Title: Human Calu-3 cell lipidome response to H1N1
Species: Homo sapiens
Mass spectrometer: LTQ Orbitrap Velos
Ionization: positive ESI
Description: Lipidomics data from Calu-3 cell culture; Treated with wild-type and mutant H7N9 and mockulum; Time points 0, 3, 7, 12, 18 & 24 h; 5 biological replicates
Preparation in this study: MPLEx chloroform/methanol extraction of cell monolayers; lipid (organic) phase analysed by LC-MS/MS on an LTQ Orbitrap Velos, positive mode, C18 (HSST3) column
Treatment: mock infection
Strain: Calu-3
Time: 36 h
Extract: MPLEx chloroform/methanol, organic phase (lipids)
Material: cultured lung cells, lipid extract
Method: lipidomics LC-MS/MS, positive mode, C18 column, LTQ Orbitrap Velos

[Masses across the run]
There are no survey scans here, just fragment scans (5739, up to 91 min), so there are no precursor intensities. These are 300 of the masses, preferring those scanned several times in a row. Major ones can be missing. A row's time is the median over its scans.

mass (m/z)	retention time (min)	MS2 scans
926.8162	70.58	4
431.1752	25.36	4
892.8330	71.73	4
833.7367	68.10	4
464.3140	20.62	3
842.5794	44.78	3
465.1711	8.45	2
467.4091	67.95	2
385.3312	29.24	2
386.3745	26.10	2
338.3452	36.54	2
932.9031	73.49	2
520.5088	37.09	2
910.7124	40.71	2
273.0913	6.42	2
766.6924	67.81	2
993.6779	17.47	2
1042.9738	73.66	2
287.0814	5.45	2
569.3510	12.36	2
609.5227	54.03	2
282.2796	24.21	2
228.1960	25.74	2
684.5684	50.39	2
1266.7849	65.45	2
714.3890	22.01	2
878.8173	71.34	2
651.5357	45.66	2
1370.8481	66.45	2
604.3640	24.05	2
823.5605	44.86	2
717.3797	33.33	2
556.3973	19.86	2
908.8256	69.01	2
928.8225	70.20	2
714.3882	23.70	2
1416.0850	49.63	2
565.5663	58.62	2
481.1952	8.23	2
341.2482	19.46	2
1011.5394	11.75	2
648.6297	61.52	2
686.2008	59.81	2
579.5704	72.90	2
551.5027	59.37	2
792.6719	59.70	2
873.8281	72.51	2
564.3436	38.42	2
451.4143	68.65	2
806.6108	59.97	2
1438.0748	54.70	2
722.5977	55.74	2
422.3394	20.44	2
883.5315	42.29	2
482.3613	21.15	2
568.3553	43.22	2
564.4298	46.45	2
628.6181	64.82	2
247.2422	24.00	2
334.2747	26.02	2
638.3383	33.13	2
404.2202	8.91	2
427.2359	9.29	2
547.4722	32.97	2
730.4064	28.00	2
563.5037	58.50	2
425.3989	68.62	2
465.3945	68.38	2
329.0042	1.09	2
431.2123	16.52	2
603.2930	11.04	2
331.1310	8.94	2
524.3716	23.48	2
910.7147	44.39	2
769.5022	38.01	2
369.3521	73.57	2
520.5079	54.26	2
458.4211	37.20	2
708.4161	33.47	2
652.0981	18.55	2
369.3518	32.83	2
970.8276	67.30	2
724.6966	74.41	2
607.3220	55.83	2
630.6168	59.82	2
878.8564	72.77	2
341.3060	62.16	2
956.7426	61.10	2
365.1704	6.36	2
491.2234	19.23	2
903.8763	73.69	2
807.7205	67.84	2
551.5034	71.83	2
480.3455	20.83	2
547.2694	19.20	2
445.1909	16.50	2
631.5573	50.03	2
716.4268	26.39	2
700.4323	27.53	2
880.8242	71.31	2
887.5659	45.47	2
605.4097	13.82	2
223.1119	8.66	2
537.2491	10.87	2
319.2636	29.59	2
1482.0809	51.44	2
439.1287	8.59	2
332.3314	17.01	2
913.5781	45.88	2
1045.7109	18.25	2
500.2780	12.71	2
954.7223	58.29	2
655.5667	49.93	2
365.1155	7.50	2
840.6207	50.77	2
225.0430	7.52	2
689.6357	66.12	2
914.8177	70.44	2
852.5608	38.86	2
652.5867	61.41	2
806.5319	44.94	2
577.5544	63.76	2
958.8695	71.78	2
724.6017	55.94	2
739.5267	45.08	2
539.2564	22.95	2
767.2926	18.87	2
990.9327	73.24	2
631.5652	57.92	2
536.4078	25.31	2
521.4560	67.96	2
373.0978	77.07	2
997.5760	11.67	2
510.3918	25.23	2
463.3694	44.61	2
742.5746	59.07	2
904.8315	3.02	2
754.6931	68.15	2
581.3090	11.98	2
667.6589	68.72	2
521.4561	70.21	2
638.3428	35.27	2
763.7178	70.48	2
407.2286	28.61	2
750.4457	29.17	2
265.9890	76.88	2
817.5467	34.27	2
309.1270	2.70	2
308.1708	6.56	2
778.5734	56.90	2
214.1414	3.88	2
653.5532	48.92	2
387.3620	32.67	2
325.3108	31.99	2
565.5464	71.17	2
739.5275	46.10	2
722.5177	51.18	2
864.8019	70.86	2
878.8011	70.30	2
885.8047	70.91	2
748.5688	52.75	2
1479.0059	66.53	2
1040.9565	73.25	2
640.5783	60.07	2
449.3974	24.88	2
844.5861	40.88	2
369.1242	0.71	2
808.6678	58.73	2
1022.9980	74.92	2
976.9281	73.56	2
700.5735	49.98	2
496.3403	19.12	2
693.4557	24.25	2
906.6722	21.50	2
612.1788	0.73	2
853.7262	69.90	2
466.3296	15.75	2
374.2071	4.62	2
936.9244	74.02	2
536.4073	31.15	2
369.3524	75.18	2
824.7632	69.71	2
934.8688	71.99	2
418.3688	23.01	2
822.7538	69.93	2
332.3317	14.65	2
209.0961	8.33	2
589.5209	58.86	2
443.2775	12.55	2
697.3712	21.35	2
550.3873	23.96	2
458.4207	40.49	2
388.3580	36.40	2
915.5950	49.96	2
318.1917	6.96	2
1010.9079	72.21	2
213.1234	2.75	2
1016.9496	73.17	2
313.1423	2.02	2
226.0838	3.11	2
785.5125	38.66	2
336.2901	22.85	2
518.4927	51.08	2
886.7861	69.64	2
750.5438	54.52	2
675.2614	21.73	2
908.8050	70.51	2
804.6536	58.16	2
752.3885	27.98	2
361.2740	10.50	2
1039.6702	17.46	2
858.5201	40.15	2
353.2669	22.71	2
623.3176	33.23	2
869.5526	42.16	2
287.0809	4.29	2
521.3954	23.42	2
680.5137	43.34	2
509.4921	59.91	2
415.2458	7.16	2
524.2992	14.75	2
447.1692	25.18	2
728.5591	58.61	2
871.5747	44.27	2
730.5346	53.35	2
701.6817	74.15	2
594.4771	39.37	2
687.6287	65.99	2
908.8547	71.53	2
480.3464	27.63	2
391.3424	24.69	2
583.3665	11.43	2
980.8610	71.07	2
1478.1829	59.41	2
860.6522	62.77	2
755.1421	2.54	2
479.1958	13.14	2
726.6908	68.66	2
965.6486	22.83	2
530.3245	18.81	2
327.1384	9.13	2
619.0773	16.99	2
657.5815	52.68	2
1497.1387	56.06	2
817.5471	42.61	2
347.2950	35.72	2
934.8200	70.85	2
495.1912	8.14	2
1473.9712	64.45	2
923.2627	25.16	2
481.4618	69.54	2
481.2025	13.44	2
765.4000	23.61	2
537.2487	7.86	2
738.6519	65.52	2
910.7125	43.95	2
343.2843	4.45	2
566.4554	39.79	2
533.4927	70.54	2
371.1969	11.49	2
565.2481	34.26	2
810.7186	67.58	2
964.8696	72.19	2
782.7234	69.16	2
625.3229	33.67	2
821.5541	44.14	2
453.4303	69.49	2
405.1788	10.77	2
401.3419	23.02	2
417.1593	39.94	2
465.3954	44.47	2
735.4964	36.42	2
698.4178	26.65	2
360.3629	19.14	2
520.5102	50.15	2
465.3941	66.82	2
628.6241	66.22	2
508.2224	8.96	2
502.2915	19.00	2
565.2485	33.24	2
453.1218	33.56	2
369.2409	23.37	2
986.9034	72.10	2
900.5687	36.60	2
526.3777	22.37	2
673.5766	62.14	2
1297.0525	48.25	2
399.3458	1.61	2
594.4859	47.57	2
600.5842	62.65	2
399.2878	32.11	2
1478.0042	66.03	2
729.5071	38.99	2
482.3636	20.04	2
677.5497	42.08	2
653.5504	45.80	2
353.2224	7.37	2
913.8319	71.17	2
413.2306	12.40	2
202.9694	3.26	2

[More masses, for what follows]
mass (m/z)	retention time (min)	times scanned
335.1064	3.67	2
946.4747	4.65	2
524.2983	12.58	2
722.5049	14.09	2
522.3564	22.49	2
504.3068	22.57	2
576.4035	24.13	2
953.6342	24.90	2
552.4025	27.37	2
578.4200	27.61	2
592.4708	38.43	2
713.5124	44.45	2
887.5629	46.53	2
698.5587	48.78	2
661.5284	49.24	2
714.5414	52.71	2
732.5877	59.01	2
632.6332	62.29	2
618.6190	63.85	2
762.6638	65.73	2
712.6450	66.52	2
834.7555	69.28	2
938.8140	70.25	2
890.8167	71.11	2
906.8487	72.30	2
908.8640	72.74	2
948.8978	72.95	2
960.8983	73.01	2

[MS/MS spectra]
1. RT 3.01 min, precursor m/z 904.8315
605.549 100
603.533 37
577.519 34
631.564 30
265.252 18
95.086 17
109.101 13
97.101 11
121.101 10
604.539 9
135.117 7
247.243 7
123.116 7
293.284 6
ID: [M+NH4]+ of TG 54:2, C57H106O6 (rule-based lipid annotation).
Annotated peaks:
  631.564 = C41H75O4+
  605.549 = C39H73O4+
  603.533 = C39H71O4+
  577.519 = C37H69O4+
  293.284 = C20H37O+
  265.252 = C18H33O+
  247.243 = C18H31+
  135.117 = C10H15+
  123.116 = C9H15+
  121.101 = C9H13+
  109.101 = C8H13+
  97.101 = C7H13+
  95.086 = C7H11+

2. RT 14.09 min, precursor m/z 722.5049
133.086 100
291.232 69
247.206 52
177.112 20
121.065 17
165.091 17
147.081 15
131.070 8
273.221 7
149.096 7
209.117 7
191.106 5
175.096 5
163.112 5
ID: [M+NH4]+ of C37H68O12; a weak lead is CCCCCCCCCc1ccc(OCCOCCOCCOCCOCCOCCOCCOCCOCCOCCOCCO)cc1 or something close to it. Likely class: Phenol ethers.
Candidates for C37H68O12 [M+NH4]+, with the chance of each:
  CCCCCCCCCc1ccc(OCCOCCOCCOCCOCCOCCOCCOCCOCCOCCOCCO)cc1 34%
  CCCCCCC(C)(C)c1ccc(OCCOCCOCCOCCOCCOCCOCCOCCOCCOCCOCCO)cc1 5%
  CCC(C)CCC(CC)c1ccc(OCCOCCOCCOCCOCCOCCOCCOCCOCCOCCOCCO)cc1 5%
  CCCCCC(C)(CC)c1ccc(OCCOCCOCCOCCOCCOCCOCCOCCOCCOCCOCCO)cc1 4%
  none of these 52%
Annotated peaks:
  291.232 = C19H31O2+
  273.221 = C19H29O+
  247.206 = C17H27O+
  209.117 = C12H17O3+
  191.106 = C12H15O2+
  177.112 = C8H17O4+
  175.096 = C8H15O4+
  165.091 = C10H13O2+
  163.112 = C11H15O+
  149.096 = C10H13O+
  147.081 = C10H11O+
  133.086 = C6H13O3+
  131.070 = C6H11O3+
  121.065 = C8H9O+

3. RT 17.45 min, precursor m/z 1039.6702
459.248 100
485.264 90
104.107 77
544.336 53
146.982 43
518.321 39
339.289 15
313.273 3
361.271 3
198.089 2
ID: Tentatively the lipid LPC 18:2 (C26H50NO7P, [2M+H]+). This ion alone may not settle the call.
Annotated peaks:
  339.289 = C21H39O3+
  104.107 = C5H14NO+

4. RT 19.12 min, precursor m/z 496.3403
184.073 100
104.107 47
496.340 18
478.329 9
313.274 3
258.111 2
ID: Fragments are those of a lysophosphatidylcholine. Mass fits LPC 16:0, C24H50NO7P, as [M+H]+. Branching and the place of the chain on the backbone are not determined.
Annotated peaks:
  496.340 = C24H51NO7P+ (precursor)
  478.329 = C24H49NO6P+
  184.073 = C5H15NO4P+
  104.107 = C5H14NO+

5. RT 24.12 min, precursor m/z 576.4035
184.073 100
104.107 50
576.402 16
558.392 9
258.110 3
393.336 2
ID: [M+H]+ of LPC 22:2, C30H58NO7P (rule-based lipid annotation).
Annotated peaks:
  576.402 = C30H59NO7P+ (precursor)
  558.392 = C30H57NO6P+
  184.073 = C5H15NO4P+
  104.107 = C5H14NO+

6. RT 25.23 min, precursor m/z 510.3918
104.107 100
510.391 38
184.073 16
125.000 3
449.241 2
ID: Probably LPC O-18:0, C26H56NO6P, as [M+H]+.
Annotated peaks:
  510.391 = C26H57NO6P+ (precursor)
  184.073 = C5H15NO4P+
  104.107 = C5H14NO+

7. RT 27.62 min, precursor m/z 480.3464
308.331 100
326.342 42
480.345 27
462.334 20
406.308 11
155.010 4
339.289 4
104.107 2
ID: Probably LPE O-19:1, C24H50NO6P, as [M+H]+.
Annotated peaks:
  480.345 = C24H51NO6P+ (precursor)
  462.334 = C24H49NO5P+
  406.308 = C21H45NO4P+
  326.342 = C21H44NO+
  308.331 = C21H42N+
  155.010 = C3H8O5P+

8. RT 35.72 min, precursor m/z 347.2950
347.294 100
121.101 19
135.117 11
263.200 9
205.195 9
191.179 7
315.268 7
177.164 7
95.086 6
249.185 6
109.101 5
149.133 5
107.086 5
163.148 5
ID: Tentatively the lipid FA 22:4 methyl ester (C23H38O2, [M+H]+).
Annotated peaks:
  347.294 = C23H39O2+ (precursor)
  315.268 = C22H35O+
  263.200 = C17H27O2+
  249.185 = C16H25O2+
  205.195 = C15H25+
  191.179 = C14H23+
  177.164 = C13H21+
  163.148 = C12H19+
  149.133 = C11H17+
  135.117 = C10H15+
  121.101 = C9H13+
  109.101 = C8H13+
  107.086 = C8H11+
  95.086 = C7H11+

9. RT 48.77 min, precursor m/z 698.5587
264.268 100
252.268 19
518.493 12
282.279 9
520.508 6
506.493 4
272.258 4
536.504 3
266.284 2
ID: hexosylceramide; HexCer 18:1;O2/16:1; C40H75NO8; [M+H]+.
Annotated peaks:
  520.508 = C34H66NO2+
  518.493 = C34H64NO2+
  506.493 = C33H64NO2+
  282.279 = C18H36NO+
  264.268 = C18H34N+
  252.268 = C17H34N+

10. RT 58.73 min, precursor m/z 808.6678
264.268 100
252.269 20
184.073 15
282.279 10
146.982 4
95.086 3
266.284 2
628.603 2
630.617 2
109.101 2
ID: The fragments point to hexosylceramide: HexCer 18:1;O2/24:2, C48H89NO8, [M+H]+.
Annotated peaks:
  282.279 = C18H36NO+
  264.268 = C18H34N+
  252.269 = C17H34N+

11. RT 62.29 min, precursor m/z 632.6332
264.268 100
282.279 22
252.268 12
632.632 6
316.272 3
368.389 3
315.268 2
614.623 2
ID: The fragments point to ceramide: Cer 18:1;O2/24:0, C42H83NO3, [M+H-H2O]+.
Annotated peaks:
  632.632 = C42H82NO2+ (precursor)
  282.279 = C18H36NO+
  264.268 = C18H34N+
  252.268 = C17H34N+

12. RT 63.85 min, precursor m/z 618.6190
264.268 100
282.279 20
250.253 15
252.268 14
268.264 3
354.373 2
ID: Lipid: Cer 18:1;O2/23:0 (C41H81NO3, [M+H-H2O]+).
Annotated peaks:
  282.279 = C18H36NO+
  264.268 = C18H34N+
  252.268 = C17H34N+
  250.253 = C17H32N+

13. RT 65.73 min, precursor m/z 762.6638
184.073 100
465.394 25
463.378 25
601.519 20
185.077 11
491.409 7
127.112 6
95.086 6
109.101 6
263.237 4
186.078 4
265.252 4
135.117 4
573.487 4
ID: Level 3: TG 44:3 | C47H84O6 | [M+NH4]+. Sum composition; the individual chains are not resolved.
Annotated peaks:
  601.519 = C39H69O4+
  491.409 = C31H55O4+
  465.394 = C29H53O4+
  463.378 = C29H51O4+
  265.252 = C18H33O+
  263.237 = C18H31O+
  127.112 = C8H15O+
  109.101 = C8H13+
  95.086 = C7H11+

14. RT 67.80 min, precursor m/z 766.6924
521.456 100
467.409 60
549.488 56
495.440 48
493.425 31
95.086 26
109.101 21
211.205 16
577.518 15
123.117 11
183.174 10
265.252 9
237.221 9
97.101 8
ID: [M+NH4]+ of TG 44:1, C47H88O6 (rule-based lipid annotation).
Annotated peaks:
  577.518 = C37H69O4+
  549.488 = C35H65O4+
  521.456 = C33H61O4+
  495.440 = C31H59O4+
  493.425 = C31H57O4+
  467.409 = C29H55O4+
  265.252 = C18H33O+
  237.221 = C16H29O+
  211.205 = C14H27O+
  183.174 = C12H23O+
  123.117 = C9H15+
  109.101 = C8H13+
  97.101 = C7H13+
  95.086 = C7H11+

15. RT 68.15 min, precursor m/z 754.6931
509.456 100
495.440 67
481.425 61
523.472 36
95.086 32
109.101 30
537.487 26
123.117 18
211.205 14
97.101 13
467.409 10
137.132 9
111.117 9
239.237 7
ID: [M+NH4]+ of TG 43:0, C46H88O6 (rule-based lipid annotation).
Annotated peaks:
  537.487 = C34H65O4+
  523.472 = C33H63O4+
  509.456 = C32H61O4+
  495.440 = C31H59O4+
  481.425 = C30H57O4+
  467.409 = C29H55O4+
  239.237 = C16H31O+
  211.205 = C14H27O+
  137.132 = C10H17+
  123.117 = C9H15+
  111.117 = C8H15+
  109.101 = C8H13+
  97.101 = C7H13+
  95.086 = C7H11+

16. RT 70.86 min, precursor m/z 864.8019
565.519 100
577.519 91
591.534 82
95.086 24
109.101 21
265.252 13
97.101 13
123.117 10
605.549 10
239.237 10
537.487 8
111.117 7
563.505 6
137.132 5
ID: Lipid: TG 51:1 (C54H102O6, [M+NH4]+).
Annotated peaks:
  605.549 = C39H73O4+
  591.534 = C38H71O4+
  577.519 = C37H69O4+
  565.519 = C36H69O4+
  563.505 = C36H67O4+
  537.487 = C34H65O4+
  265.252 = C18H33O+
  239.237 = C16H31O+
  137.132 = C10H17+
  123.117 = C9H15+
  111.117 = C8H15+
  109.101 = C8H13+
  97.101 = C7H13+
  95.086 = C7H11+

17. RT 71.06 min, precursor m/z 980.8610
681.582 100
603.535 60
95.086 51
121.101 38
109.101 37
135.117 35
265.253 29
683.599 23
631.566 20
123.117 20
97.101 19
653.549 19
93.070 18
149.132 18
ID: Lipid: TG 60:6 (C63H110O6, [M+NH4]+).
Annotated peaks:
  683.599 = C45H79O4+
  681.582 = C45H77O4+
  653.549 = C43H73O4+
  631.566 = C41H75O4+
  603.535 = C39H71O4+
  265.253 = C18H33O+
  149.132 = C11H17+
  135.117 = C10H15+
  123.117 = C9H15+
  121.101 = C9H13+
  109.101 = C8H13+
  97.101 = C7H13+
  95.086 = C7H11+
  93.070 = C7H9+

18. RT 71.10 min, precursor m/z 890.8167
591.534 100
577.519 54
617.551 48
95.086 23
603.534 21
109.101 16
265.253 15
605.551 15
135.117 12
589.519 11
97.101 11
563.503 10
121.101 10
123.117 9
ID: Level 3: TG 53:2 | C56H104O6 | [M+NH4]+.
Annotated peaks:
  617.551 = C40H73O4+
  605.551 = C39H73O4+
  603.534 = C39H71O4+
  591.534 = C38H71O4+
  589.519 = C38H69O4+
  577.519 = C37H69O4+
  563.503 = C36H67O4+
  265.253 = C18H33O+
  135.117 = C10H15+
  123.117 = C9H15+
  121.101 = C9H13+
  109.101 = C8H13+
  97.101 = C7H13+
  95.086 = C7H11+

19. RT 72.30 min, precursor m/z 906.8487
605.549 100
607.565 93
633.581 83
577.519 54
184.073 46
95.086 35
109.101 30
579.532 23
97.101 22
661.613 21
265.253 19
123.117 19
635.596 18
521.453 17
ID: Lipid: TG 54:1 (C57H108O6, [M+NH4]+).
Annotated peaks:
  661.613 = C43H81O4+
  635.596 = C41H79O4+
  633.581 = C41H77O4+
  607.565 = C39H75O4+
  605.549 = C39H73O4+
  577.519 = C37H69O4+
  265.253 = C18H33O+
  123.117 = C9H15+
  109.101 = C8H13+
  97.101 = C7H13+
  95.086 = C7H11+

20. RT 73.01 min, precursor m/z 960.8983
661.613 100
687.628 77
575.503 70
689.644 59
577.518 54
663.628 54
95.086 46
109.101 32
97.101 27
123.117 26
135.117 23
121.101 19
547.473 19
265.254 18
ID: triacylglycerol; TG 58:2; C61H114O6; [M+NH4]+.
Annotated peaks:
  689.644 = C45H85O4+
  687.628 = C45H83O4+
  663.628 = C43H83O4+
  661.613 = C43H81O4+
  577.518 = C37H69O4+
  575.503 = C37H67O4+
  547.473 = C35H63O4+
  265.254 = C18H33O+
  135.117 = C10H15+
  123.117 = C9H15+
  121.101 = C9H13+
  109.101 = C8H13+
  97.101 = C7H13+
  95.086 = C7H11+

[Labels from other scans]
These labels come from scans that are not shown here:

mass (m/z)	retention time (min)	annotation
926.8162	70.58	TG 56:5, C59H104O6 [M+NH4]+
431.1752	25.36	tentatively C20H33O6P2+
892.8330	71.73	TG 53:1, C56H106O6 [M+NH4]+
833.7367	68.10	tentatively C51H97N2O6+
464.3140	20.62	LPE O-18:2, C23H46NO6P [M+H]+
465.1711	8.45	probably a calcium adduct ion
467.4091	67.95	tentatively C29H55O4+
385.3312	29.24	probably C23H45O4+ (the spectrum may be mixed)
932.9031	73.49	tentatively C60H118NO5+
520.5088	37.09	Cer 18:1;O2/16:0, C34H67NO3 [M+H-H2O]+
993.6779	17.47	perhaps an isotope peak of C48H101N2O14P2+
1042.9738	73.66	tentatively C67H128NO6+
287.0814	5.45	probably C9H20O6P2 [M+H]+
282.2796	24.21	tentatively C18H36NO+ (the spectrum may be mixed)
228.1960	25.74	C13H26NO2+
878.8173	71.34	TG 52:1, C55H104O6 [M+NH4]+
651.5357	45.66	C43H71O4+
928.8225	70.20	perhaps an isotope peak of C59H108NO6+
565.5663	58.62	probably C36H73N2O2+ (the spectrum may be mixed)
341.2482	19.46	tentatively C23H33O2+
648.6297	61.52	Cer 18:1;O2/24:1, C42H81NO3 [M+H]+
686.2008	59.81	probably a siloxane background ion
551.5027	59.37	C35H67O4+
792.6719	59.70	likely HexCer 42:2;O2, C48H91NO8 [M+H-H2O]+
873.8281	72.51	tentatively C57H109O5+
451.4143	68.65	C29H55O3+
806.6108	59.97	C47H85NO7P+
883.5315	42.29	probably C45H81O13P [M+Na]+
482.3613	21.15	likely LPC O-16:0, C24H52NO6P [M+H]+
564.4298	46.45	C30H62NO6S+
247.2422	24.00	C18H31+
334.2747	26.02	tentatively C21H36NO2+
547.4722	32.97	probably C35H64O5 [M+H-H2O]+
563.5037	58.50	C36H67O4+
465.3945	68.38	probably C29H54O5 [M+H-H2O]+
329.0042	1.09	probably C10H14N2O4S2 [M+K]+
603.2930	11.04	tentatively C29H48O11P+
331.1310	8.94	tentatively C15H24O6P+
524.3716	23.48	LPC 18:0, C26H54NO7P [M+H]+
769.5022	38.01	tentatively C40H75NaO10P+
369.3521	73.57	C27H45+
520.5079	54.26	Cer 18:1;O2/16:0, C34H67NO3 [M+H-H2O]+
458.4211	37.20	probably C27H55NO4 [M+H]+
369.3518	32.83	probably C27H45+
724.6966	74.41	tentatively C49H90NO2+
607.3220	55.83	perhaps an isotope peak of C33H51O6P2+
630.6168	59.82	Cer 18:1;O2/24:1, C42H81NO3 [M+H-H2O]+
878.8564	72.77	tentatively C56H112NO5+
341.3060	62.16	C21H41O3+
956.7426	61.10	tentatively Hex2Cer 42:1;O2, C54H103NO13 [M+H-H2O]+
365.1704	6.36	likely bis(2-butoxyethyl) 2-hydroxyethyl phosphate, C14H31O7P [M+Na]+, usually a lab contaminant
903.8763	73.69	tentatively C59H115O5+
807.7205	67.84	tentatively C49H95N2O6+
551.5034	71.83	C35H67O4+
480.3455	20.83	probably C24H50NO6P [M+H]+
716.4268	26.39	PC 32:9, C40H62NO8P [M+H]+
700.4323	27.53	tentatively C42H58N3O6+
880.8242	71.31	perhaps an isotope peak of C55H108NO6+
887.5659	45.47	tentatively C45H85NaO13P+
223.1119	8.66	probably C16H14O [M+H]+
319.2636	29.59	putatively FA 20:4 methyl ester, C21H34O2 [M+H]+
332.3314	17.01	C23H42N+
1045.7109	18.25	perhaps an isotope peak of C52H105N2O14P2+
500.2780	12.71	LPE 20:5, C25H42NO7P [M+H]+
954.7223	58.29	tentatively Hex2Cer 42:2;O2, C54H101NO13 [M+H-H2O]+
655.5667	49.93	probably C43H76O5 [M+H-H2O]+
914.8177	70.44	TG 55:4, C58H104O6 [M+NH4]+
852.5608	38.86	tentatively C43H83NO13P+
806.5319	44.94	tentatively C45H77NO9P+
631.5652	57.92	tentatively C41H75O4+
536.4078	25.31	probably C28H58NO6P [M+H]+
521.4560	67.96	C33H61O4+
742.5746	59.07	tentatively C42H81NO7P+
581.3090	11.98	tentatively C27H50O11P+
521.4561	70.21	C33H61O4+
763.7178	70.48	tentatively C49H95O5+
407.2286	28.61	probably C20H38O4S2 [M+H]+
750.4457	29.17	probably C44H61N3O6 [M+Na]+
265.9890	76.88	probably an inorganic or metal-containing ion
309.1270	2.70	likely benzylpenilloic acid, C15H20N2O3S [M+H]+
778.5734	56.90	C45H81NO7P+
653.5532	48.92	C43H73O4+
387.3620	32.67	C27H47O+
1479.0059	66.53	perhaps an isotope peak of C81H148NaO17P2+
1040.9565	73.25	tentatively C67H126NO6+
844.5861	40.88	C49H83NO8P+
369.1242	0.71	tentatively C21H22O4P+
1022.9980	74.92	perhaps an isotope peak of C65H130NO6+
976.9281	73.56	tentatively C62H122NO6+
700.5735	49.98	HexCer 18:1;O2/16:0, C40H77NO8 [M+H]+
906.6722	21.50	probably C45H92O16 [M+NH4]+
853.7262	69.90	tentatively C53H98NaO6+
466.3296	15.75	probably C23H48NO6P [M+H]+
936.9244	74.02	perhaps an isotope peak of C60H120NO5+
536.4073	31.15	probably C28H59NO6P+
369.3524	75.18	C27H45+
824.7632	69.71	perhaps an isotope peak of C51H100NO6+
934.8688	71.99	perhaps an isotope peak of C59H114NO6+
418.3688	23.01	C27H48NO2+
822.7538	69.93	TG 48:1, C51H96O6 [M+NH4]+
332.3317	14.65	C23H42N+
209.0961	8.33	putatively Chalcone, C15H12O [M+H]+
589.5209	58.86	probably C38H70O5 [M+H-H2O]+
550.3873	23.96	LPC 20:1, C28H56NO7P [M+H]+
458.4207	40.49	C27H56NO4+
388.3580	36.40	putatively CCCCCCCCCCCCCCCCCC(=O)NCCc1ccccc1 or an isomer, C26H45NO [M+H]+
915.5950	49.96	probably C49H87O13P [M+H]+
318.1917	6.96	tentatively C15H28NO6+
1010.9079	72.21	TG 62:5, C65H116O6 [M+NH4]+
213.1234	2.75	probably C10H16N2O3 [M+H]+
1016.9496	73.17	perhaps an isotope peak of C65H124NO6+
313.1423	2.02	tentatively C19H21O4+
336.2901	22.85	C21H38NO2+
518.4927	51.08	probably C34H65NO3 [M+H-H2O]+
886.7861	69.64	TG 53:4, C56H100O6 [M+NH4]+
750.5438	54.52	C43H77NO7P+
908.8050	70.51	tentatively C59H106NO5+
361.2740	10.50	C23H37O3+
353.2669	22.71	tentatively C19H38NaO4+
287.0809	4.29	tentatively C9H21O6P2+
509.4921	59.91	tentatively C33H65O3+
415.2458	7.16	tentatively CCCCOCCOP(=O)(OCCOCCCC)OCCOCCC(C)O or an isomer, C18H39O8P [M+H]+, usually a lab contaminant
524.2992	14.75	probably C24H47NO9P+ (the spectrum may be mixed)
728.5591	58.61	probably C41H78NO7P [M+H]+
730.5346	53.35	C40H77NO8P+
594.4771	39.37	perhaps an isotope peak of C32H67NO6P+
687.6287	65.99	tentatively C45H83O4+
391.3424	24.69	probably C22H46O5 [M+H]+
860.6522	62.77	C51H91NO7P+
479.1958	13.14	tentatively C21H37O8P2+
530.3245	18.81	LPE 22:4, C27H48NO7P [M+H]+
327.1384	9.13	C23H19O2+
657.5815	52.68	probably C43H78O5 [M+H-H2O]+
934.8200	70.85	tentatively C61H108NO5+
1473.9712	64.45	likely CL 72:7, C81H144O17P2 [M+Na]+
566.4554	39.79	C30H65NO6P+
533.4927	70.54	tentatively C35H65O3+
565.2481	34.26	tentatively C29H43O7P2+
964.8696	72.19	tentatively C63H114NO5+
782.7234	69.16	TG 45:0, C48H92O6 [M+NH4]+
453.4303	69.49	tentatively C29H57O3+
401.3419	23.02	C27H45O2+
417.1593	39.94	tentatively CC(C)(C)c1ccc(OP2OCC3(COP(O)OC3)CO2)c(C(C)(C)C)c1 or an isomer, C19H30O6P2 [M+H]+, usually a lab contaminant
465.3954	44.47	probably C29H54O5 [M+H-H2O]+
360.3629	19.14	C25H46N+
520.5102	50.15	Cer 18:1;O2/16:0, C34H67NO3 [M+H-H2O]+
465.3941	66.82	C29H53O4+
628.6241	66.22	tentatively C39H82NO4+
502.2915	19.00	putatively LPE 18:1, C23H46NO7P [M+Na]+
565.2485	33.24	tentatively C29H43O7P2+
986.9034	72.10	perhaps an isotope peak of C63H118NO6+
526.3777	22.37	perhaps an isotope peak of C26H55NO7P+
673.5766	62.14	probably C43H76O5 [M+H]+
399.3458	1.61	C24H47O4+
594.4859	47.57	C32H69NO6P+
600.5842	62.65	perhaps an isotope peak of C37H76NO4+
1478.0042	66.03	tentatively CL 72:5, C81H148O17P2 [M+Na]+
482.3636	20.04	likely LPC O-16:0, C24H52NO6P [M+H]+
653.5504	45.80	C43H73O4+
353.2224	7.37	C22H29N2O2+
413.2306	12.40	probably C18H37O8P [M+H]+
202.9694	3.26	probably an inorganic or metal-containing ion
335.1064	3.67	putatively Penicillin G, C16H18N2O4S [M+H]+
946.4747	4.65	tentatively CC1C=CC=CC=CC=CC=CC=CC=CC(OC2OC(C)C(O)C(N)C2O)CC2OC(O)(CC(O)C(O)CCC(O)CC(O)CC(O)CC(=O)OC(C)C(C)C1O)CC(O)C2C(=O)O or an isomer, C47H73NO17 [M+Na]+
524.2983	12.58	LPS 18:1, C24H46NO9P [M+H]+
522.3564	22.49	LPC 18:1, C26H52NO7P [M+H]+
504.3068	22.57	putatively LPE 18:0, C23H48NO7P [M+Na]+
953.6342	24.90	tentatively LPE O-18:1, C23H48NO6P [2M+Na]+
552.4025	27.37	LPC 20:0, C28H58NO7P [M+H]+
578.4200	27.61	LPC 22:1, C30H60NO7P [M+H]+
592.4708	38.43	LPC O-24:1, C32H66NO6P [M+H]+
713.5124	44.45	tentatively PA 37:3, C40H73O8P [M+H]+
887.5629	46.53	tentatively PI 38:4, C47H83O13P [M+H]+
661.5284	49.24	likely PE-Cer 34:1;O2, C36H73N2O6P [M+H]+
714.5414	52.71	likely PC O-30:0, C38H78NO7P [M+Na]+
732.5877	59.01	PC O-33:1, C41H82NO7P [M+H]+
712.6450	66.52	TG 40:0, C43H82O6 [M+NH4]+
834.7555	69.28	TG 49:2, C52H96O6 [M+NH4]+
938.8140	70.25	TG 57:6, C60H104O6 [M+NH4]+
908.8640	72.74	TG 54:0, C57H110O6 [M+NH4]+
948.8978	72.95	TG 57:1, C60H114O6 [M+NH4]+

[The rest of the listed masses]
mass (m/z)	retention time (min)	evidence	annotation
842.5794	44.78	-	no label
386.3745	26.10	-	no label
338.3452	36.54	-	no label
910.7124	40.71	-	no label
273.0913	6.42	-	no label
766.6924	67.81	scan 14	TG 44:1, C47H88O6 [M+NH4]+
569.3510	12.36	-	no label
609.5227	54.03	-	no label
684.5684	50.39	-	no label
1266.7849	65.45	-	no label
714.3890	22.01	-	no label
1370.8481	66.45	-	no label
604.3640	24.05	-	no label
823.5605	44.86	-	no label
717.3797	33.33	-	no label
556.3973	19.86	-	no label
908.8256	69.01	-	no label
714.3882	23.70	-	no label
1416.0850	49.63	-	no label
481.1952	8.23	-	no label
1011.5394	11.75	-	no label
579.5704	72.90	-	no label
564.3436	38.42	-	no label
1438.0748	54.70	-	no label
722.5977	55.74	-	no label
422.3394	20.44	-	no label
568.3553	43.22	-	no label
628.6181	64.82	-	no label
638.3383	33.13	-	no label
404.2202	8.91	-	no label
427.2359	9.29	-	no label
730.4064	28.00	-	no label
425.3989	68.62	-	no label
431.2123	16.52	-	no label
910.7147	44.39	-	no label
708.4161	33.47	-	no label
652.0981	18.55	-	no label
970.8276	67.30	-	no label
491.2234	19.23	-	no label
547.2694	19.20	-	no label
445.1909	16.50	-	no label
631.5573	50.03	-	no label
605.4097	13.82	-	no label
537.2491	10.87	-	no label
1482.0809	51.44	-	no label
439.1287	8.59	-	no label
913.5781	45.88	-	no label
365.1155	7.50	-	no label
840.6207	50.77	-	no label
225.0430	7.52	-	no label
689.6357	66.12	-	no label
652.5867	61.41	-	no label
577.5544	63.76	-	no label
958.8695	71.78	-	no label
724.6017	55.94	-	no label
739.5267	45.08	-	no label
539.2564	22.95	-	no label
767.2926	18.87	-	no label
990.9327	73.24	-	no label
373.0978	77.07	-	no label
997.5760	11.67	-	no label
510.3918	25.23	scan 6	likely LPC O-18:0, C26H56NO6P [M+H]+
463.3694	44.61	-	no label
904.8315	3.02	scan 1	TG 54:2, C57H106O6 [M+NH4]+
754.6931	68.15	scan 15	TG 43:0, C46H88O6 [M+NH4]+
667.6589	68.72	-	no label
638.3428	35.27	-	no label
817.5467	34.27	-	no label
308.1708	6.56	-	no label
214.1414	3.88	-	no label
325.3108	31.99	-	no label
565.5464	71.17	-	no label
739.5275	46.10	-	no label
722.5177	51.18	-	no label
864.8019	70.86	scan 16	TG 51:1, C54H102O6 [M+NH4]+
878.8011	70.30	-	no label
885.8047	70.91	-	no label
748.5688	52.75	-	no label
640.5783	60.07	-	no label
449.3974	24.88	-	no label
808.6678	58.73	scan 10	HexCer 18:1;O2/24:2, C48H89NO8 [M+H]+
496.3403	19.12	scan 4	LPC 16:0, C24H50NO7P [M+H]+
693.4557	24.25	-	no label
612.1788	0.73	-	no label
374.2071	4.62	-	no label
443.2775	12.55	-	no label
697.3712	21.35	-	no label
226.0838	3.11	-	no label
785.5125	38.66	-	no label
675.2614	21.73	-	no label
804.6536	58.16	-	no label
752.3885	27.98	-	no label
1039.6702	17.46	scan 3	tentatively LPC 18:2, C26H50NO7P [2M+H]+
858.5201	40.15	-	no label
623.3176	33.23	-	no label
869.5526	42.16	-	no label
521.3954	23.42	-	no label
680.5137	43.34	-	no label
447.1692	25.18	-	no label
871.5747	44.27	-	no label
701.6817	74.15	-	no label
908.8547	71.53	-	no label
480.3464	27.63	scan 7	likely LPE O-19:1, C24H50NO6P [M+H]+
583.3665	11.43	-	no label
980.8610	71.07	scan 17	TG 60:6, C63H110O6 [M+NH4]+
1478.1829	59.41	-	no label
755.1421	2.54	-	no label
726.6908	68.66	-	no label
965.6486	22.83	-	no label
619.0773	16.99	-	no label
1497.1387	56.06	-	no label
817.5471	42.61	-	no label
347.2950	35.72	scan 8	tentatively FA 22:4 methyl ester, C23H38O2 [M+H]+
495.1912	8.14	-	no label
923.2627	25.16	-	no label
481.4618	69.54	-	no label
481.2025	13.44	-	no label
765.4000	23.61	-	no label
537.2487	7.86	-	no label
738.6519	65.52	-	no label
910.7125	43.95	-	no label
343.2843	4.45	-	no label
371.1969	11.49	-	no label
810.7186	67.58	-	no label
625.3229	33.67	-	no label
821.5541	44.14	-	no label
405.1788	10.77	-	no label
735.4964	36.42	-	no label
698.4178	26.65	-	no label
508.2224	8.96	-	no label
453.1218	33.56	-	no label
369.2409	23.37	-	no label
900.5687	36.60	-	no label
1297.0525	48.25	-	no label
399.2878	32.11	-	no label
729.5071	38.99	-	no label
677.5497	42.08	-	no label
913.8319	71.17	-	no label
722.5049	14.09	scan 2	tentatively CCCCCCCCCc1ccc(OCCOCCOCCOCCOCCOCCOCCOCCOCCOCCOCCO)cc1 or an isomer, C37H68O12 [M+NH4]+, usually a lab contaminant
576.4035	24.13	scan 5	LPC 22:2, C30H58NO7P [M+H]+
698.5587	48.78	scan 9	HexCer 18:1;O2/16:1, C40H75NO8 [M+H]+
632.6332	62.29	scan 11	Cer 18:1;O2/24:0, C42H83NO3 [M+H-H2O]+
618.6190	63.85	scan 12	Cer 18:1;O2/23:0, C41H81NO3 [M+H-H2O]+
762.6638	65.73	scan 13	TG 44:3, C47H84O6 [M+NH4]+
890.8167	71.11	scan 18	TG 53:2, C56H104O6 [M+NH4]+
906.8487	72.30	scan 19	TG 54:1, C57H108O6 [M+NH4]+
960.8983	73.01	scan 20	TG 58:2, C61H114O6 [M+NH4]+

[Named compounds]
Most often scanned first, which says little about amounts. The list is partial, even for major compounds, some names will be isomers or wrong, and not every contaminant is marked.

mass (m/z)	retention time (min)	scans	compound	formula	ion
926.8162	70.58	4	TG 56:5	C59H104O6	[M+NH4]+
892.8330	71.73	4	TG 53:1	C56H106O6	[M+NH4]+
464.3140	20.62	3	LPE O-18:2	C23H46NO6P	[M+H]+
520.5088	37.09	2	Cer 18:1;O2/16:0	C34H67NO3	[M+H-H2O]+
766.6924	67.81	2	TG 44:1	C47H88O6	[M+NH4]+
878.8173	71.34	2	TG 52:1	C55H104O6	[M+NH4]+
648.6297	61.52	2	Cer 18:1;O2/24:1	C42H81NO3	[M+H]+
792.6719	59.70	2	likely HexCer 42:2;O2	C48H91NO8	[M+H-H2O]+
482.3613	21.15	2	likely LPC O-16:0	C24H52NO6P	[M+H]+
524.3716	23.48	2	LPC 18:0	C26H54NO7P	[M+H]+
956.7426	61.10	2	tentatively Hex2Cer 42:1;O2	C54H103NO13	[M+H-H2O]+
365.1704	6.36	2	likely bis(2-butoxyethyl) 2-hydroxyethyl phosphate, usually a lab contaminant	C14H31O7P	[M+Na]+
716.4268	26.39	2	PC 32:9	C40H62NO8P	[M+H]+
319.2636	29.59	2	putatively FA 20:4 methyl ester	C21H34O2	[M+H]+
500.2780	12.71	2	LPE 20:5	C25H42NO7P	[M+H]+
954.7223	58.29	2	tentatively Hex2Cer 42:2;O2	C54H101NO13	[M+H-H2O]+
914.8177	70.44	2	TG 55:4	C58H104O6	[M+NH4]+
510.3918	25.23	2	likely LPC O-18:0	C26H56NO6P	[M+H]+
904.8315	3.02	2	TG 54:2	C57H106O6	[M+NH4]+
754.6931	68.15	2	TG 43:0	C46H88O6	[M+NH4]+
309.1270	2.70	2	likely benzylpenilloic acid	C15H20N2O3S	[M+H]+
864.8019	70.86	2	TG 51:1	C54H102O6	[M+NH4]+
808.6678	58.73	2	HexCer 18:1;O2/24:2	C48H89NO8	[M+H]+
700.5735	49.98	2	HexCer 18:1;O2/16:0	C40H77NO8	[M+H]+
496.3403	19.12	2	LPC 16:0	C24H50NO7P	[M+H]+
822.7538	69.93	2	TG 48:1	C51H96O6	[M+NH4]+
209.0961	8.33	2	putatively Chalcone	C15H12O	[M+H]+
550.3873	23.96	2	LPC 20:1	C28H56NO7P	[M+H]+
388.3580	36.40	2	putatively CCCCCCCCCCCCCCCCCC(=O)NCCc1ccccc1 or an isomer	C26H45NO	[M+H]+
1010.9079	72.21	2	TG 62:5	C65H116O6	[M+NH4]+
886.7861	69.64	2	TG 53:4	C56H100O6	[M+NH4]+
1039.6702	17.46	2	tentatively LPC 18:2	C26H50NO7P	[2M+H]+
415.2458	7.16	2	tentatively CCCCOCCOP(=O)(OCCOCCCC)OCCOCCC(C)O or an isomer, usually a lab contaminant	C18H39O8P	[M+H]+
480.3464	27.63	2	likely LPE O-19:1	C24H50NO6P	[M+H]+
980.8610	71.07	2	TG 60:6	C63H110O6	[M+NH4]+
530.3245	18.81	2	LPE 22:4	C27H48NO7P	[M+H]+
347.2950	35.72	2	tentatively FA 22:4 methyl ester	C23H38O2	[M+H]+
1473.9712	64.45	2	likely CL 72:7	C81H144O17P2	[M+Na]+
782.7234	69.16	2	TG 45:0	C48H92O6	[M+NH4]+
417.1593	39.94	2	tentatively CC(C)(C)c1ccc(OP2OCC3(COP(O)OC3)CO2)c(C(C)(C)C)c1 or an isomer, usually a lab contaminant	C19H30O6P2	[M+H]+
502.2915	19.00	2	putatively LPE 18:1	C23H46NO7P	[M+Na]+
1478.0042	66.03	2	tentatively CL 72:5	C81H148O17P2	[M+Na]+
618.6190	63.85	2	Cer 18:1;O2/23:0	C41H81NO3	[M+H-H2O]+
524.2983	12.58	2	LPS 18:1	C24H46NO9P	[M+H]+
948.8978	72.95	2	TG 57:1	C60H114O6	[M+NH4]+
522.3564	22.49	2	LPC 18:1	C26H52NO7P	[M+H]+
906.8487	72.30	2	TG 54:1	C57H108O6	[M+NH4]+
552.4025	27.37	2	LPC 20:0	C28H58NO7P	[M+H]+
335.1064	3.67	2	putatively Penicillin G	C16H18N2O4S	[M+H]+
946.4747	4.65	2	tentatively CC1C=CC=CC=CC=CC=CC=CC=CC(OC2OC(C)C(O)C(N)C2O)CC2OC(O)(CC(O)C(O)CCC(O)CC(O)CC(O)CC(=O)OC(C)C(C)C1O)CC(O)C2C(=O)O or an isomer	C47H73NO17	[M+Na]+
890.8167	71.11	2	TG 53:2	C56H104O6	[M+NH4]+
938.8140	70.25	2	TG 57:6	C60H104O6	[M+NH4]+
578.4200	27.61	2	LPC 22:1	C30H60NO7P	[M+H]+
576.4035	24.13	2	LPC 22:2	C30H58NO7P	[M+H]+
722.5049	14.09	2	tentatively CCCCCCCCCc1ccc(OCCOCCOCCOCCOCCOCCOCCOCCOCCOCCOCCO)cc1 or an isomer, usually a lab contaminant	C37H68O12	[M+NH4]+
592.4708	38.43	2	LPC O-24:1	C32H66NO6P	[M+H]+
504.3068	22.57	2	putatively LPE 18:0	C23H48NO7P	[M+Na]+
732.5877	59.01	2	PC O-33:1	C41H82NO7P	[M+H]+
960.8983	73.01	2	TG 58:2	C61H114O6	[M+NH4]+
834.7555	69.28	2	TG 49:2	C52H96O6	[M+NH4]+
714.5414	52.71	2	likely PC O-30:0	C38H78NO7P	[M+Na]+
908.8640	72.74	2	TG 54:0	C57H110O6	[M+NH4]+
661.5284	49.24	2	likely PE-Cer 34:1;O2	C36H73N2O6P	[M+H]+
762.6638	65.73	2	TG 44:3	C47H84O6	[M+NH4]+
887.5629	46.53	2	tentatively PI 38:4	C47H83O13P	[M+H]+
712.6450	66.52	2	TG 40:0	C43H82O6	[M+NH4]+
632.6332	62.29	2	Cer 18:1;O2/24:0	C42H83NO3	[M+H-H2O]+
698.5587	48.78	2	HexCer 18:1;O2/16:1	C40H75NO8	[M+H]+
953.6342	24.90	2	tentatively LPE O-18:1	C23H48NO6P	[2M+Na]+
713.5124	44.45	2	tentatively PA 37:3	C40H73O8P	[M+H]+